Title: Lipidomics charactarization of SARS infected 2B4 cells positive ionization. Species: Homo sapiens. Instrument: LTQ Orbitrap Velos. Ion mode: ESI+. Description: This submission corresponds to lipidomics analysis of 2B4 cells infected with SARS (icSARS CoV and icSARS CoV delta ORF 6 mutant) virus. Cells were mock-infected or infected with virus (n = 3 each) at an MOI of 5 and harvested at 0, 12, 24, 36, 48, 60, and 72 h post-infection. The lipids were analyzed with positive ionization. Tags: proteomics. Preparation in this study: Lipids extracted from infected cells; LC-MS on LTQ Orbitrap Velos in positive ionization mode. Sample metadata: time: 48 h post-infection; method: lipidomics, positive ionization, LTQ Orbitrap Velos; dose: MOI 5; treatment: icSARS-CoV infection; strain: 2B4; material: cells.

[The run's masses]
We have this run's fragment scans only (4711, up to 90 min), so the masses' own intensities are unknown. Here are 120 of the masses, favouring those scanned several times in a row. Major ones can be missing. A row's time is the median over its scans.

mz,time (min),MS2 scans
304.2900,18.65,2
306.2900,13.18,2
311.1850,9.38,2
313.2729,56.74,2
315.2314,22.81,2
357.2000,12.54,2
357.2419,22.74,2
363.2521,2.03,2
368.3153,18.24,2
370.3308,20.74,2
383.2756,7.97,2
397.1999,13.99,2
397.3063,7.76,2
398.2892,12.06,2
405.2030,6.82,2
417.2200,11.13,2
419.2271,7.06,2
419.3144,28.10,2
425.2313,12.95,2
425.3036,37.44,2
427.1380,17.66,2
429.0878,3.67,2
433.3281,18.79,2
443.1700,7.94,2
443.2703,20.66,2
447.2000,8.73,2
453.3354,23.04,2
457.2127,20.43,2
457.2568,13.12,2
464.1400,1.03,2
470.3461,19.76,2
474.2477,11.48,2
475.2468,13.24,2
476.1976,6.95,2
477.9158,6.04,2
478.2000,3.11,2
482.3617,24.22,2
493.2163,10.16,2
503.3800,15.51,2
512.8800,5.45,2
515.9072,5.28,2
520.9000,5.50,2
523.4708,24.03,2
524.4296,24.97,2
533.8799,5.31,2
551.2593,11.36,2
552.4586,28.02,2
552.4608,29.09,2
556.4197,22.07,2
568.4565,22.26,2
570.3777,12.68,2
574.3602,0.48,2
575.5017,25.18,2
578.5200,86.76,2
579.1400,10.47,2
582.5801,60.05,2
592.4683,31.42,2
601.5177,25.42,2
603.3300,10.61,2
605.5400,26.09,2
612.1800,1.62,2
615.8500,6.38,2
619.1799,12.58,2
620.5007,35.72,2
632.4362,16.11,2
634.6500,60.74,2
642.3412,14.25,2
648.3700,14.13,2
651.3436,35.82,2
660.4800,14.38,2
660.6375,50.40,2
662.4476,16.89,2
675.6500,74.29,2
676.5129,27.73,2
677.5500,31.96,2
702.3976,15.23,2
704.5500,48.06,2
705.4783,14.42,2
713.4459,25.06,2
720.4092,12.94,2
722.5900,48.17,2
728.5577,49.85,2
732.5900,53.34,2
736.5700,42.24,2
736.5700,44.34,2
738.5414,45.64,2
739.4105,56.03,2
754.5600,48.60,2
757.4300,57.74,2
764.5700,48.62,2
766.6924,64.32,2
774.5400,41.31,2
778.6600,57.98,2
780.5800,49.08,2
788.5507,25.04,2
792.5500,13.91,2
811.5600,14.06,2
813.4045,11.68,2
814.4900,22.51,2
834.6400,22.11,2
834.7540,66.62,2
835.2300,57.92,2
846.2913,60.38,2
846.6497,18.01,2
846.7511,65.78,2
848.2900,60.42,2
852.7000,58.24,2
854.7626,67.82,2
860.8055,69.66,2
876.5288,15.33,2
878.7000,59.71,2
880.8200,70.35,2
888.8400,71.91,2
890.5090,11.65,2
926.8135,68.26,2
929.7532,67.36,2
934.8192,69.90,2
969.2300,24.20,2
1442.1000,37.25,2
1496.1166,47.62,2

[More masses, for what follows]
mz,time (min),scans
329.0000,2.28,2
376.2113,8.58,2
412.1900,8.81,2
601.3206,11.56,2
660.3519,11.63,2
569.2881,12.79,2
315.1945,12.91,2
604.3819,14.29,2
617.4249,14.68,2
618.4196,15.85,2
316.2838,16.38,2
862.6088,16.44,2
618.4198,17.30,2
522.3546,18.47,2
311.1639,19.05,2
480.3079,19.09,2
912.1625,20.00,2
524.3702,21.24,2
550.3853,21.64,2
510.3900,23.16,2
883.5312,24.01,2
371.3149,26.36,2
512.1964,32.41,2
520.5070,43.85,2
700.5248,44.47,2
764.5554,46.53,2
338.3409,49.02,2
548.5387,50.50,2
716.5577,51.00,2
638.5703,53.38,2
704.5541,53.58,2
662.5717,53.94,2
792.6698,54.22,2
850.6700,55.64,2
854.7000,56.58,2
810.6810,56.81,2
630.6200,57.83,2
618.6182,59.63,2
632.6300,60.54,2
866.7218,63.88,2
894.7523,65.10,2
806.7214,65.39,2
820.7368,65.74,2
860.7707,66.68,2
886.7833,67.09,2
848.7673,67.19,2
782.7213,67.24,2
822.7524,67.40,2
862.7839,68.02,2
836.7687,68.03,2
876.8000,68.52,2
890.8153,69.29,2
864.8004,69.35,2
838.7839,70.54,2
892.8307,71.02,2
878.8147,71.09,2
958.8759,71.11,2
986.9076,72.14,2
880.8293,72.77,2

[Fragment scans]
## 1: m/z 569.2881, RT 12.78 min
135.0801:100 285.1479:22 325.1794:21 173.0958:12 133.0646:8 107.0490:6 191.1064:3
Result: Fragments: 285.1479 C18H21O3+, 135.0801 C9H11O+. Tentatively CC(C)(c1ccc(O)cc1)c1ccc(OCC(O)COc2ccc(C(C)(C)c3ccc(OCC4CO4)cc3)cc2)cc1 or a related isomer (C36H40O6, [M+H]+). Confidence 0.51. Class: Benzene and substituted derivatives.

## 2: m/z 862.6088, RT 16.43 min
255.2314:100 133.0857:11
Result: [M+NH4]+ of C42H84O16; probably CCCCCCCCCCCCCC(=O)OCCOCCOCCOCCOCCOCCOCCOCCOCCOCCOCCOCCOCCOCCO or a near isomer. Confidence 0.76. Class: Fatty Acyls.

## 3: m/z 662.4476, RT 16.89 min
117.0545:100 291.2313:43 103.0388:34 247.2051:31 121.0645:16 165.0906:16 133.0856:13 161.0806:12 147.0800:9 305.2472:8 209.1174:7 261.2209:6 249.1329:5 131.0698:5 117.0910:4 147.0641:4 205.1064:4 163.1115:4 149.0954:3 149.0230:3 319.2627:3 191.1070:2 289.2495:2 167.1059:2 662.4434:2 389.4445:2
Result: Tentatively CCCCCCCCCc1ccc(OCCOCCOCCOCCOCCOCCOCCOCCOCC(=O)OC)cc1 or a related isomer (C34H60O11, [M+NH4]+). Confidence 0.52. Class: Phenol ethers.
Possible structures for C34H60O11 [M+NH4]+ (probability): CCCCCCCCCc1ccc(OCCOCCOCCOCCOCCOCCOCCOCCOCC(=O)OC)cc1 (41%) | CCCCCCCCCc1ccc(OCCOCCOCCOCCOCCOCCOCCOCCOCCC(=O)O)cc1 (17%) | none of these (42%)

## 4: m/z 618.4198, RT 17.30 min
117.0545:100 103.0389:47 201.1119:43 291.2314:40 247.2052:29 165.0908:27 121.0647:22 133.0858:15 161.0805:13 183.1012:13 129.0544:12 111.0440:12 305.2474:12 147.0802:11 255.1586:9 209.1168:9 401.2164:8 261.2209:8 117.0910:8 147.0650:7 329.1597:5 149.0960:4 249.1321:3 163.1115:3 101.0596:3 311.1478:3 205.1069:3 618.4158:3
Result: Fragments: 117.0545 C5H9O3+, 103.0389 C4H7O3+. Tentatively CCCCCCCCCc1ccc(OCCOCCOCCOCCOCCOCCOCCOCC(=O)OC)cc1 or a related isomer (C32H56O10, [M+NH4]+). Confidence 0.51.
Possible structures for C32H56O10 [M+NH4]+ (probability): CCCCCCCCCc1ccc(OCCOCCOCCOCCOCCOCCOCCOCC(=O)OC)cc1 (35%) | CCCCCCCCCc1ccc(OCCOCCOCCOCCOCCOCCOCCOCCC(=O)O)cc1 (23%) | none of these (42%)

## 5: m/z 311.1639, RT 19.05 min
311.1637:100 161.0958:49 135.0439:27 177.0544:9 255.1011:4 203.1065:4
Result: Assigned product ions: 177.0544 C10H9O3+, 161.0958 C11H13O+, 135.0439 C8H7O2+. Level 2: Avobenzone | C20H22O3 | [M+H]+ | COc1ccc(C(=O)CC(=O)c2ccc(C(C)(C)C)cc2)cc1

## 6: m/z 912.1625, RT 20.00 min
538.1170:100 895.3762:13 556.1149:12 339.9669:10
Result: [M+H]+ of C27H44N7O20P3S; best candidate, uncertain: 3-Hydroxy-3-methylglutaryl-CoA, CC(O)(CC(=O)O)CC(=O)SCCNC(=O)CCNC(=O)C(O)C(C)(C)COP(=O)(O)OP(=O)(O)OCC1OC(n2cnc3c(N)ncnc32)C(O)C1OP(=O)(O)O. Confidence 0.57. Class: Fatty Acyls. This scan alone may not settle the call.
Possible structures for C27H44N7O20P3S [M+H]+ (probability): 3-Hydroxy-3-methylglutaryl-CoA, CC(O)(CC(=O)O)CC(=O)SCCNC(=O)CCNC(=O)C(O)C(C)(C)COP(=O)(O)OP(=O)(O)OCC1OC(n2cnc3c(N)ncnc32)C(O)C1OP(=O)(O)O (57%) | 3-Hydroxyadipyl-CoA, CC(C)(COP(=O)(O)OP(=O)(O)OCC1OC(n2cnc3c(N)ncnc32)C(O)C1OP(=O)(O)O)C(O)C(=O)NCCC(=O)NCCSC(=O)CC(O)CCC(=O)O (5%) | none of these (38%)

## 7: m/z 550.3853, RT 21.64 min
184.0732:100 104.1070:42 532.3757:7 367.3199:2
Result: Peaks explained: 532.3757 C28H55NO6P+, 184.0732 C5H15NO4P+, 104.1070 C5H14NO+. Fragments are those of a lysophosphatidylcholine. Mass fits LPC 20:1, C28H56NO7P, as [M+H]+.

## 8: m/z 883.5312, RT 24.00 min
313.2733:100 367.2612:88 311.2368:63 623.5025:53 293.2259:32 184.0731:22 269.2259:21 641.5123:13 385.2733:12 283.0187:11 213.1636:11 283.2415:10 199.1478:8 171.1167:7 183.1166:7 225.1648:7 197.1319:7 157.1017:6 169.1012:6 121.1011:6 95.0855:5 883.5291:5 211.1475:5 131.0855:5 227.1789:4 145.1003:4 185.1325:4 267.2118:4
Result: Assigned ions: 313.2733 C19H37O3+, 311.2368 C22H31O+, 293.2259 C22H29+, 269.2259 C20H29+. [M+H]+ of PI 38:6, C47H79O13P. Confidence 0.96.

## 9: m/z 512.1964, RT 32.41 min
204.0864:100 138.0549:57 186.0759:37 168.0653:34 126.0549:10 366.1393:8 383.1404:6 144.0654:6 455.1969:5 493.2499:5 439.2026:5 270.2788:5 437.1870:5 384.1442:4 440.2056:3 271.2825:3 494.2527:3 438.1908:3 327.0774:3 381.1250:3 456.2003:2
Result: Assigned ions: 204.0864 C8H14NO5+, 186.0759 C8H12NO4+, 168.0653 C8H10NO3+, 138.0549 C7H8NO2+. Tentatively globo-H, CC(=O)NC1C(O)OC(CO)C(O)C1OC1OC(CO)C(O)C(O)C1OC1OC(C)C(O)C(O)C1O or a related isomer (C20H35NO15, [M+H-H2O]+). Confidence 0.52.
Possible structures for C20H35NO15 [M+H-H2O]+ (probability): globo-H, CC(=O)NC1C(O)OC(CO)C(O)C1OC1OC(CO)C(O)C(O)C1OC1OC(C)C(O)C(O)C1O (16%) | Glycan Le-X Trisaccharide, CC(=O)NC1C(O)OC(CO)C(OC2OC(CO)C(O)C(O)C2O)C1OC1OC(C)C(O)C(O)C1O (8%) | Glycan Le-A Trisaccharide, CC(=O)NC1C(O)OC(CO)C(OC2OC(C)C(O)C(O)C2O)C1OC1OC(CO)C(O)C(O)C1O (6%) | none of these (70%)

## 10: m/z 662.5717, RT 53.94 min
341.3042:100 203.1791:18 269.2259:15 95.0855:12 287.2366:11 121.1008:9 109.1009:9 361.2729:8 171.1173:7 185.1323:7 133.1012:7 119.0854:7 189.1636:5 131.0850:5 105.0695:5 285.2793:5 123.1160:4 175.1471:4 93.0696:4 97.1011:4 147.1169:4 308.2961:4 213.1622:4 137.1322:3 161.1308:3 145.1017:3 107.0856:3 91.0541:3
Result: Fragments: 341.3042 C21H41O3+, 287.2366 C20H31O+, 269.2259 C20H29+, 203.1791 C15H23+, 121.1008 C9H13+, 95.0855 C7H11+. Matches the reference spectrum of DG 18:0_20:4: C41H72O5, ion [M+NH4]+. Belongs to diacylglycerol.

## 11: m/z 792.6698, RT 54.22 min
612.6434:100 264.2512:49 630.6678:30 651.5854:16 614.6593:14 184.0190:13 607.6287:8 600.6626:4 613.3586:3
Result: Tentatively the lipid HexCer 42:2;O2 (C48H91NO8, [M+H-H2O]+). This scan alone may not settle the call. Confidence 0.65.

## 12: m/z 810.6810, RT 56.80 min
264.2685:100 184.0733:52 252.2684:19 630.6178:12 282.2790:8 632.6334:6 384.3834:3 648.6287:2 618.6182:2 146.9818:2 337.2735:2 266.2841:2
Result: Level 3: HexCer 18:1;O2/24:1 | C48H91NO8 | [M+H]+.

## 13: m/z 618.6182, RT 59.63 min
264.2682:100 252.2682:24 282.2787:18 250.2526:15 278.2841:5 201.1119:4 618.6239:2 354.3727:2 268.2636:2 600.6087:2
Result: Assigned ions: 282.2787 C18H36NO+, 264.2682 C18H34N+, 252.2682 C17H34N+. [M+H-H2O]+ of Cer 18:1;O2/23:0, C41H81NO3 (rule-based lipid annotation).

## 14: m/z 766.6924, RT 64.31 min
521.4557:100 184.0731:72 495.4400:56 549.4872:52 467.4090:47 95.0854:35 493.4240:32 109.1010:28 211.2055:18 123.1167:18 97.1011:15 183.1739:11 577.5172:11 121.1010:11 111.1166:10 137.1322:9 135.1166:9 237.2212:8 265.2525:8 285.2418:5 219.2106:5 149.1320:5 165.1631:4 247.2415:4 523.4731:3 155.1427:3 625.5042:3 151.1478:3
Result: Lipid: TG 44:1 (C47H88O6, [M+NH4]+). Only the total of carbons and double bonds is known.

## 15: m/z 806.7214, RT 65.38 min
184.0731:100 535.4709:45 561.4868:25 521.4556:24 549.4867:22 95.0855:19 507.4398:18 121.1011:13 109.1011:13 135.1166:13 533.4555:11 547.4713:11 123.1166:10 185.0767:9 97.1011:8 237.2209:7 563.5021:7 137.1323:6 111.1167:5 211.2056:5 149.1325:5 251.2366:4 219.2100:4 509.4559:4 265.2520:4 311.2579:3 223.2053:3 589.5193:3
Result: Peaks explained: 561.4868 C36H65O4+, 549.4867 C35H65O4+, 535.4709 C34H63O4+, 521.4556 C33H61O4+, 507.4398 C32H59O4+, 95.0855 C7H11+. Level 3: TG 47:2 | C50H92O6 | [M+NH4]+.

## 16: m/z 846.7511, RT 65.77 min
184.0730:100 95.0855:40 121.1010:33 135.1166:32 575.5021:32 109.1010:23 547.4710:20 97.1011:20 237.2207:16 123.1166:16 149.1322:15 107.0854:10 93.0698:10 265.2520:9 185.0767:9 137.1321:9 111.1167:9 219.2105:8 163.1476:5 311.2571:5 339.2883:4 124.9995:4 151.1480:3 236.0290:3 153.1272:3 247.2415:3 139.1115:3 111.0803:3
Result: Assigned ions: 575.5021 C37H67O4+, 547.4710 C35H63O4+, 135.1166 C10H15+, 121.1010 C9H13+, 109.1010 C8H13+, 95.0855 C7H11+. Lipid: TG 50:3 (C53H96O6, [M+NH4]+).

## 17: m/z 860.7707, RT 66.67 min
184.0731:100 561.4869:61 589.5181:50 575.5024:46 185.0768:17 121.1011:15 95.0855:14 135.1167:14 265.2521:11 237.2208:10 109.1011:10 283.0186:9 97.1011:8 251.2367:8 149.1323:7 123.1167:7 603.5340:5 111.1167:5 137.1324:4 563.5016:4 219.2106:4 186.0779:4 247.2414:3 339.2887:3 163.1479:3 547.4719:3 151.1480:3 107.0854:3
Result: Peaks explained: 589.5181 C38H69O4+, 575.5024 C37H67O4+, 561.4869 C36H65O4+. triacylglycerol; TG 51:3; C54H98O6; [M+NH4]+. Only the total of carbons and double bonds is known.

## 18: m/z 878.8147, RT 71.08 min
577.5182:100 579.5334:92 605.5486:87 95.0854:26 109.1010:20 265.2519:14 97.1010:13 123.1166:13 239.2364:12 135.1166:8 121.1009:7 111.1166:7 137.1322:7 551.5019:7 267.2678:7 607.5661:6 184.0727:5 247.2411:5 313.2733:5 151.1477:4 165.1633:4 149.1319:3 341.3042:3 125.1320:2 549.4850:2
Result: Fragments: 605.5486 C39H73O4+, 579.5334 C37H71O4+, 577.5182 C37H69O4+, 265.2519 C18H33O+, 109.1010 C8H13+, 95.0854 C7H11+. [M+NH4]+ of TG 52:1, C55H104O6 (rule-based lipid annotation).

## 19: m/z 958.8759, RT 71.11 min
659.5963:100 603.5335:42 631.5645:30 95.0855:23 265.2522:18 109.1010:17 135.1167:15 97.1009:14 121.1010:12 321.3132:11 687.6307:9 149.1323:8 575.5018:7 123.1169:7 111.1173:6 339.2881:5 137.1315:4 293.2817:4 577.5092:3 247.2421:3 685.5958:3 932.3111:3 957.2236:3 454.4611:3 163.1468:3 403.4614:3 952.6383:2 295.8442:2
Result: Peaks explained: 659.5963 C43H79O4+, 631.5645 C41H75O4+, 603.5335 C39H71O4+. Level 3: TG 58:3 | C61H112O6 | [M+NH4]+.

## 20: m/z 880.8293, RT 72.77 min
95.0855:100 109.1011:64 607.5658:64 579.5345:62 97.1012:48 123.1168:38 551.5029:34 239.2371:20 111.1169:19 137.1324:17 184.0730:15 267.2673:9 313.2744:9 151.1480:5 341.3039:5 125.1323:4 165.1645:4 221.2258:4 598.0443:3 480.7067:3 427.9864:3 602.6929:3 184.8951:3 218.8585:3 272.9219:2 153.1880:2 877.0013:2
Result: Fragments: 607.5658 C39H75O4+, 579.5345 C37H71O4+, 109.1011 C8H13+, 95.0855 C7H11+. triacylglycerol; TG 52:0; C55H106O6; [M+NH4]+.

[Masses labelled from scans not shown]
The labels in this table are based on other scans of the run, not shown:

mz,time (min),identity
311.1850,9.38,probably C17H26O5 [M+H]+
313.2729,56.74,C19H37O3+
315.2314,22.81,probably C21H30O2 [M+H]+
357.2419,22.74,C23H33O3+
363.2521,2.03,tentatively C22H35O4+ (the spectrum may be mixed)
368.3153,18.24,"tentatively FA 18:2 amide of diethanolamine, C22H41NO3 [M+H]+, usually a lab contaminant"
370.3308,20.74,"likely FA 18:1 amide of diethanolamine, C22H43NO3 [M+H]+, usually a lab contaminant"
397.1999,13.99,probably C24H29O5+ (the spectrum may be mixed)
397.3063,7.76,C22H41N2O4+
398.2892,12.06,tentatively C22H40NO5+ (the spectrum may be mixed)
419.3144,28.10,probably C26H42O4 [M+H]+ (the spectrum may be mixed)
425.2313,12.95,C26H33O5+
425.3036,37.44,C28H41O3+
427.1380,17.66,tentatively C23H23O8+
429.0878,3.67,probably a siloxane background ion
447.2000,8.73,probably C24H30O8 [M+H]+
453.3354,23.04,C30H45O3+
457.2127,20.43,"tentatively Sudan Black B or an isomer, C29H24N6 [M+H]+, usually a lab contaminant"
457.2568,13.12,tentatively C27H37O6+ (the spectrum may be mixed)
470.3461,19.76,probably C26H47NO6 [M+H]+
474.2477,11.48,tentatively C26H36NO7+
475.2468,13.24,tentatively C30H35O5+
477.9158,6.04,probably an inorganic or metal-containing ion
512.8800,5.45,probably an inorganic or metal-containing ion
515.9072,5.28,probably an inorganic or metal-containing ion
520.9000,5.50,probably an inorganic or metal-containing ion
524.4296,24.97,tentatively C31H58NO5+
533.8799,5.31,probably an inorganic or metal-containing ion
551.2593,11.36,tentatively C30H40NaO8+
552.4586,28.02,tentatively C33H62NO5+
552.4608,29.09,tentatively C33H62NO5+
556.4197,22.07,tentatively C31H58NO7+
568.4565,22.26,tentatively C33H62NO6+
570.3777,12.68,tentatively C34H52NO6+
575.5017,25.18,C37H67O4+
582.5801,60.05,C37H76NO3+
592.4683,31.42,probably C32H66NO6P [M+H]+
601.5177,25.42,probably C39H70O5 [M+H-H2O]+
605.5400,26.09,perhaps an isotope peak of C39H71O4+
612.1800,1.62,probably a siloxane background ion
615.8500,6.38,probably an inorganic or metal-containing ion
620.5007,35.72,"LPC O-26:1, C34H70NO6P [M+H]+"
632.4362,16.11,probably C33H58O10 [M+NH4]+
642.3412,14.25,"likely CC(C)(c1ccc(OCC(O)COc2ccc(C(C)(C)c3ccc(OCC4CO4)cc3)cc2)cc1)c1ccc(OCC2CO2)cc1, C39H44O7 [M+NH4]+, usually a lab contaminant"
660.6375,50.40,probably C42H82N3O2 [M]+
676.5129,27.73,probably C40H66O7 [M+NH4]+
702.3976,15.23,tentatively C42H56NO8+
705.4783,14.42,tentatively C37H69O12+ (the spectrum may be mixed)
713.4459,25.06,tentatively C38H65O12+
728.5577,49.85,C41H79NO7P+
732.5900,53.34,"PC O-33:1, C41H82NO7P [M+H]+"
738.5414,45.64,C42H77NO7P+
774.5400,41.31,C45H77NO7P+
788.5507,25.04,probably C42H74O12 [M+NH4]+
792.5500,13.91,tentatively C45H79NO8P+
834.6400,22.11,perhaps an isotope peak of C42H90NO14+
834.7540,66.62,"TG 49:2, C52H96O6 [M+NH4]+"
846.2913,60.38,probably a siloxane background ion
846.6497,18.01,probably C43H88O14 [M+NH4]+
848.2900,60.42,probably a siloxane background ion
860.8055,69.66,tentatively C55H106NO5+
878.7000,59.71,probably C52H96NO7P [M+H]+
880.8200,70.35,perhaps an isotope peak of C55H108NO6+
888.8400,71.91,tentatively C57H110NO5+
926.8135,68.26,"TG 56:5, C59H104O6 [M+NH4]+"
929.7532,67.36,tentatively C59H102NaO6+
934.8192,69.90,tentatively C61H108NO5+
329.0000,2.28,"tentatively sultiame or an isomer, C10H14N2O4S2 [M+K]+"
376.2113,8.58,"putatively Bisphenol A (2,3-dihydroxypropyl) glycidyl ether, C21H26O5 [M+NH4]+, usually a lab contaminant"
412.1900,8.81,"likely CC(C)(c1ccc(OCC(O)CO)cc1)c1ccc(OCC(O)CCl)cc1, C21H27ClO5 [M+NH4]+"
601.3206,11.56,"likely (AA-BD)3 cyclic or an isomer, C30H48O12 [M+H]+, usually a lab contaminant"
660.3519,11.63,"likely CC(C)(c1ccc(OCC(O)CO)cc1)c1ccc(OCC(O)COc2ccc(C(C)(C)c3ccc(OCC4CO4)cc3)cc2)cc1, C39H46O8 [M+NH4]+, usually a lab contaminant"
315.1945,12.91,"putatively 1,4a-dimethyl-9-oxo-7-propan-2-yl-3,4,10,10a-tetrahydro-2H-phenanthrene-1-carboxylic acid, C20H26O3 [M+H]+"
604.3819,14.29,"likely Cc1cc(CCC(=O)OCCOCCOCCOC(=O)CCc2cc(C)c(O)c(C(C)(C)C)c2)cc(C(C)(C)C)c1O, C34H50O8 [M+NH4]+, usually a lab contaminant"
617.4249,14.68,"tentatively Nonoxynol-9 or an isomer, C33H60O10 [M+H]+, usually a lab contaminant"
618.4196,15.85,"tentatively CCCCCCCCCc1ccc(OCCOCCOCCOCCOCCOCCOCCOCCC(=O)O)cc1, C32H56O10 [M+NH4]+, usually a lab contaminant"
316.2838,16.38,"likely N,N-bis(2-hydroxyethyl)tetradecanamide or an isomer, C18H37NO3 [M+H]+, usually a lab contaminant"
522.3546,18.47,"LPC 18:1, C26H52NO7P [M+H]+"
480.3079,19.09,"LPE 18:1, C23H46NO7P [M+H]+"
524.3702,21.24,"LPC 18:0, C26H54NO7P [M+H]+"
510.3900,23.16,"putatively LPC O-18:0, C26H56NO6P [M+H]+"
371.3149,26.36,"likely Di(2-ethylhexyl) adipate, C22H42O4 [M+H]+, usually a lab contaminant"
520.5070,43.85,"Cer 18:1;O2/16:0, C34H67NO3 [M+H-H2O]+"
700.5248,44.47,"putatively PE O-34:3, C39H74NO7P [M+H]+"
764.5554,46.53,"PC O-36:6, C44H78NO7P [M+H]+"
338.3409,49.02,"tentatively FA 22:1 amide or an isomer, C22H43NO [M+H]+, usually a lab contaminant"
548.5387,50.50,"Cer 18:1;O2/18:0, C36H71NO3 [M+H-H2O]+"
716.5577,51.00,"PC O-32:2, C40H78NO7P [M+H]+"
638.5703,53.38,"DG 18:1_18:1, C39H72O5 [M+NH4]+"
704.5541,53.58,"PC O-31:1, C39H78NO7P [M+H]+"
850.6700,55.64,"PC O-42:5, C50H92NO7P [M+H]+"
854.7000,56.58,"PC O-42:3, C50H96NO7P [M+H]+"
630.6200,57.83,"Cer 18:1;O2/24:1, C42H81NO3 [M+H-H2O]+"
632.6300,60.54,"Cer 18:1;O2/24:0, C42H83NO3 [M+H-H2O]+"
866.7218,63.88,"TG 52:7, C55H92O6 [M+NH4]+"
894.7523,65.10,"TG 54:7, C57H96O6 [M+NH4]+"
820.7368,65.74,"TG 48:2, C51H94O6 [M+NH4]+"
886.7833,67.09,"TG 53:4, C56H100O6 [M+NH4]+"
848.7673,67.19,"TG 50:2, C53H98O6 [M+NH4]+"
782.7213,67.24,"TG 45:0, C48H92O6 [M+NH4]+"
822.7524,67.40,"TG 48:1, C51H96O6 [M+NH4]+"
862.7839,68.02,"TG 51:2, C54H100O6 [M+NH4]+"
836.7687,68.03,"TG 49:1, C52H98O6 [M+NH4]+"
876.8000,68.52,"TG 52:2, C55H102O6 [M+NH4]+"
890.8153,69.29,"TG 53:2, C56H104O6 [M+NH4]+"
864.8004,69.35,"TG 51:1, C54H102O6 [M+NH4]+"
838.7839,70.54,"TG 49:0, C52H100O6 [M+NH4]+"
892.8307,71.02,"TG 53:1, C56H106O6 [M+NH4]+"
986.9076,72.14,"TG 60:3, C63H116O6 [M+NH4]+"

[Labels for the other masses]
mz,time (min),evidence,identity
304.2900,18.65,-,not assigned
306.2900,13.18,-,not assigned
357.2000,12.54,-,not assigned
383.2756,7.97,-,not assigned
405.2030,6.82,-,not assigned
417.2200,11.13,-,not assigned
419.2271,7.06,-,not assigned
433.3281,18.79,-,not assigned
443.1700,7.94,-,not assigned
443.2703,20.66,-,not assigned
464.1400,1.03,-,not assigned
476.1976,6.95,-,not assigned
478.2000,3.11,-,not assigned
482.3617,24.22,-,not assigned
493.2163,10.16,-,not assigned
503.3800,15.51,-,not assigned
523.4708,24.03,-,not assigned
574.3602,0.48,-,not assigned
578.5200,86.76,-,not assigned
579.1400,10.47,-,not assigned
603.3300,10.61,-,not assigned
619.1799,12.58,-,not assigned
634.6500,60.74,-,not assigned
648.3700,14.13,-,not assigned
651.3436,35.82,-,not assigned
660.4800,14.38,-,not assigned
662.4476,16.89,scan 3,"tentatively CCCCCCCCCc1ccc(OCCOCCOCCOCCOCCOCCOCCOCCOCC(=O)OC)cc1 or an isomer, C34H60O11 [M+NH4]+, usually a lab contaminant"
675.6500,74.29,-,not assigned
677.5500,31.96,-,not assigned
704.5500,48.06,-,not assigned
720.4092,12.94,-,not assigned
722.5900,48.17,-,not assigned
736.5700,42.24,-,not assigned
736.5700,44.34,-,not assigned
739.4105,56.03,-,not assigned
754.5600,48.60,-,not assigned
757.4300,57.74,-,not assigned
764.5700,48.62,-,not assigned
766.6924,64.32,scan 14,"TG 44:1, C47H88O6 [M+NH4]+"
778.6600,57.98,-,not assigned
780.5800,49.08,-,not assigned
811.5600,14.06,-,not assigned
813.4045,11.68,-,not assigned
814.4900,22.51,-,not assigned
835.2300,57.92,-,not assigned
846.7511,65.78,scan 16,"TG 50:3, C53H96O6 [M+NH4]+"
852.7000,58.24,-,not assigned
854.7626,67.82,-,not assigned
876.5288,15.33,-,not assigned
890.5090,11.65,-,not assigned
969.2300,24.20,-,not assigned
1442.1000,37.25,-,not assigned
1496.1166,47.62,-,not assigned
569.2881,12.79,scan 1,"tentatively CC(C)(c1ccc(O)cc1)c1ccc(OCC(O)COc2ccc(C(C)(C)c3ccc(OCC4CO4)cc3)cc2)cc1 or an isomer, C36H40O6 [M+H]+, usually a lab contaminant"
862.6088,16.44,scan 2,"likely CCCCCCCCCCCCCC(=O)OCCOCCOCCOCCOCCOCCOCCOCCOCCOCCOCCOCCOCCOCCO or an isomer, C42H84O16 [M+NH4]+, usually a lab contaminant"
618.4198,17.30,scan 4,"tentatively CCCCCCCCCc1ccc(OCCOCCOCCOCCOCCOCCOCCOCC(=O)OC)cc1 or an isomer, C32H56O10 [M+NH4]+, usually a lab contaminant"
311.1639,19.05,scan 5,"putatively Avobenzone, C20H22O3 [M+H]+"
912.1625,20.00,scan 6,"tentatively 3-Hydroxy-3-methylglutaryl-CoA, C27H44N7O20P3S [M+H]+"
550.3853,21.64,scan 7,"LPC 20:1, C28H56NO7P [M+H]+"
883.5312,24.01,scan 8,"PI 38:6, C47H79O13P [M+H]+"
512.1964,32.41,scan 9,"tentatively globo-H or an isomer, C20H35NO15 [M+H-H2O]+"
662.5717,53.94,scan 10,"putatively DG 18:0_20:4, C41H72O5 [M+NH4]+"
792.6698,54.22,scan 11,"tentatively HexCer 42:2;O2, C48H91NO8 [M+H-H2O]+"
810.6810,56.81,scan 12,"HexCer 18:1;O2/24:1, C48H91NO8 [M+H]+"
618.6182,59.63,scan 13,"Cer 18:1;O2/23:0, C41H81NO3 [M+H-H2O]+"
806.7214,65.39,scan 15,"TG 47:2, C50H92O6 [M+NH4]+"
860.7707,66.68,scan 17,"TG 51:3, C54H98O6 [M+NH4]+"
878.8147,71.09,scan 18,"TG 52:1, C55H104O6 [M+NH4]+"
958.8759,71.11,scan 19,"TG 58:3, C61H112O6 [M+NH4]+"
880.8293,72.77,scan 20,"TG 52:0, C55H106O6 [M+NH4]+"

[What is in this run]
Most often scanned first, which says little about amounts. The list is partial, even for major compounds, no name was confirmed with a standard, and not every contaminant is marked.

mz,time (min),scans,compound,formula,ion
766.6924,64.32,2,TG 44:1,C47H88O6,[M+NH4]+
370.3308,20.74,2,"likely FA 18:1 amide of diethanolamine, usually a lab contaminant",C22H43NO3,[M+H]+
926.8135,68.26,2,TG 56:5,C59H104O6,[M+NH4]+
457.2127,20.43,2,"tentatively Sudan Black B or an isomer, usually a lab contaminant",C29H24N6,[M+H]+
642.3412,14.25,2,"likely CC(C)(c1ccc(OCC(O)COc2ccc(C(C)(C)c3ccc(OCC4CO4)cc3)cc2)cc1)c1ccc(OCC2CO2)cc1, usually a lab contaminant",C39H44O7,[M+NH4]+
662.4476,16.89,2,"tentatively CCCCCCCCCc1ccc(OCCOCCOCCOCCOCCOCCOCCOCCOCC(=O)OC)cc1 or an isomer, usually a lab contaminant",C34H60O11,[M+NH4]+
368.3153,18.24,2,"tentatively FA 18:2 amide of diethanolamine, usually a lab contaminant",C22H41NO3,[M+H]+
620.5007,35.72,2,LPC O-26:1,C34H70NO6P,[M+H]+
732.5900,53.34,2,PC O-33:1,C41H82NO7P,[M+H]+
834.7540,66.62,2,TG 49:2,C52H96O6,[M+NH4]+
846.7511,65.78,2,TG 50:3,C53H96O6,[M+NH4]+
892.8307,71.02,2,TG 53:1,C56H106O6,[M+NH4]+
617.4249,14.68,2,"tentatively Nonoxynol-9 or an isomer, usually a lab contaminant",C33H60O10,[M+H]+
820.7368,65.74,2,TG 48:2,C51H94O6,[M+NH4]+
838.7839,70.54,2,TG 49:0,C52H100O6,[M+NH4]+
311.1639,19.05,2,putatively Avobenzone,C20H22O3,[M+H]+
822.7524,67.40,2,TG 48:1,C51H96O6,[M+NH4]+
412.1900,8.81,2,likely CC(C)(c1ccc(OCC(O)CO)cc1)c1ccc(OCC(O)CCl)cc1,C21H27ClO5,[M+NH4]+
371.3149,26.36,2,"likely Di(2-ethylhexyl) adipate, usually a lab contaminant",C22H42O4,[M+H]+
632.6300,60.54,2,Cer 18:1;O2/24:0,C42H83NO3,[M+H-H2O]+
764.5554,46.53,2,PC O-36:6,C44H78NO7P,[M+H]+
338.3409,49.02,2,"tentatively FA 22:1 amide or an isomer, usually a lab contaminant",C22H43NO,[M+H]+
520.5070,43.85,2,Cer 18:1;O2/16:0,C34H67NO3,[M+H-H2O]+
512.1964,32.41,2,tentatively globo-H or an isomer,C20H35NO15,[M+H-H2O]+
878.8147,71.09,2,TG 52:1,C55H104O6,[M+NH4]+
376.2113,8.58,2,"putatively Bisphenol A (2,3-dihydroxypropyl) glycidyl ether, usually a lab contaminant",C21H26O5,[M+NH4]+
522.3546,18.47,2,LPC 18:1,C26H52NO7P,[M+H]+
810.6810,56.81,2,HexCer 18:1;O2/24:1,C48H91NO8,[M+H]+
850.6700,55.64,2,PC O-42:5,C50H92NO7P,[M+H]+
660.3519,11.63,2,"likely CC(C)(c1ccc(OCC(O)CO)cc1)c1ccc(OCC(O)COc2ccc(C(C)(C)c3ccc(OCC4CO4)cc3)cc2)cc1, usually a lab contaminant",C39H46O8,[M+NH4]+
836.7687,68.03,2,TG 49:1,C52H98O6,[M+NH4]+
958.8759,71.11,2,TG 58:3,C61H112O6,[M+NH4]+
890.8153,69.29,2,TG 53:2,C56H104O6,[M+NH4]+
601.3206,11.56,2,"likely (AA-BD)3 cyclic or an isomer, usually a lab contaminant",C30H48O12,[M+H]+
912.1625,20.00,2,tentatively 3-Hydroxy-3-methylglutaryl-CoA,C27H44N7O20P3S,[M+H]+
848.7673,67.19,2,TG 50:2,C53H98O6,[M+NH4]+
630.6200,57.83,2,Cer 18:1;O2/24:1,C42H81NO3,[M+H-H2O]+
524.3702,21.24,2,LPC 18:0,C26H54NO7P,[M+H]+
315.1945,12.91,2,"putatively 1,4a-dimethyl-9-oxo-7-propan-2-yl-3,4,10,10a-tetrahydro-2H-phenanthrene-1-carboxylic acid",C20H26O3,[M+H]+
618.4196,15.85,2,"tentatively CCCCCCCCCc1ccc(OCCOCCOCCOCCOCCOCCOCCOCCC(=O)O)cc1, usually a lab contaminant",C32H56O10,[M+NH4]+
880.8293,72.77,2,TG 52:0,C55H106O6,[M+NH4]+
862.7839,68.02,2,TG 51:2,C54H100O6,[M+NH4]+
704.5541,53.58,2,PC O-31:1,C39H78NO7P,[M+H]+
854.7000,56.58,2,PC O-42:3,C50H96NO7P,[M+H]+
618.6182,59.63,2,Cer 18:1;O2/23:0,C41H81NO3,[M+H-H2O]+
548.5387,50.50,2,Cer 18:1;O2/18:0,C36H71NO3,[M+H-H2O]+
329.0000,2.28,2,tentatively sultiame or an isomer,C10H14N2O4S2,[M+K]+
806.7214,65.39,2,TG 47:2,C50H92O6,[M+NH4]+
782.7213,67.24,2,TG 45:0,C48H92O6,[M+NH4]+
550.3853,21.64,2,LPC 20:1,C28H56NO7P,[M+H]+
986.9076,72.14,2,TG 60:3,C63H116O6,[M+NH4]+
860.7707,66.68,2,TG 51:3,C54H98O6,[M+NH4]+
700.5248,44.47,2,putatively PE O-34:3,C39H74NO7P,[M+H]+
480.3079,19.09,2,LPE 18:1,C23H46NO7P,[M+H]+
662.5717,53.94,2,putatively DG 18:0_20:4,C41H72O5,[M+NH4]+
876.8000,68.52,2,TG 52:2,C55H102O6,[M+NH4]+
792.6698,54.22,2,tentatively HexCer 42:2;O2,C48H91NO8,[M+H-H2O]+
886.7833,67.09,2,TG 53:4,C56H100O6,[M+NH4]+
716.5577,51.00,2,PC O-32:2,C40H78NO7P,[M+H]+
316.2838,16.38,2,"likely N,N-bis(2-hydroxyethyl)tetradecanamide or an isomer, usually a lab contaminant",C18H37NO3,[M+H]+
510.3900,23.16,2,putatively LPC O-18:0,C26H56NO6P,[M+H]+
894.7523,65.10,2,TG 54:7,C57H96O6,[M+NH4]+
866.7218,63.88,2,TG 52:7,C55H92O6,[M+NH4]+
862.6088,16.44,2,"likely CCCCCCCCCCCCCC(=O)OCCOCCOCCOCCOCCOCCOCCOCCOCCOCCOCCOCCOCCOCCO or an isomer, usually a lab contaminant",C42H84O16,[M+NH4]+
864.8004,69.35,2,TG 51:1,C54H102O6,[M+NH4]+
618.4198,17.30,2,"tentatively CCCCCCCCCc1ccc(OCCOCCOCCOCCOCCOCCOCCOCC(=O)OC)cc1 or an isomer, usually a lab contaminant",C32H56O10,[M+NH4]+
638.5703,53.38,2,DG 18:1_18:1,C39H72O5,[M+NH4]+
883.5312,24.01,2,PI 38:6,C47H79O13P,[M+H]+
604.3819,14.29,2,"likely Cc1cc(CCC(=O)OCCOCCOCCOC(=O)CCc2cc(C)c(O)c(C(C)(C)C)c2)cc(C(C)(C)C)c1O, usually a lab contaminant",C34H50O8,[M+NH4]+
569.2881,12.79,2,"tentatively CC(C)(c1ccc(O)cc1)c1ccc(OCC(O)COc2ccc(C(C)(C)c3ccc(OCC4CO4)cc3)cc2)cc1 or an isomer, usually a lab contaminant",C36H40O6,[M+H]+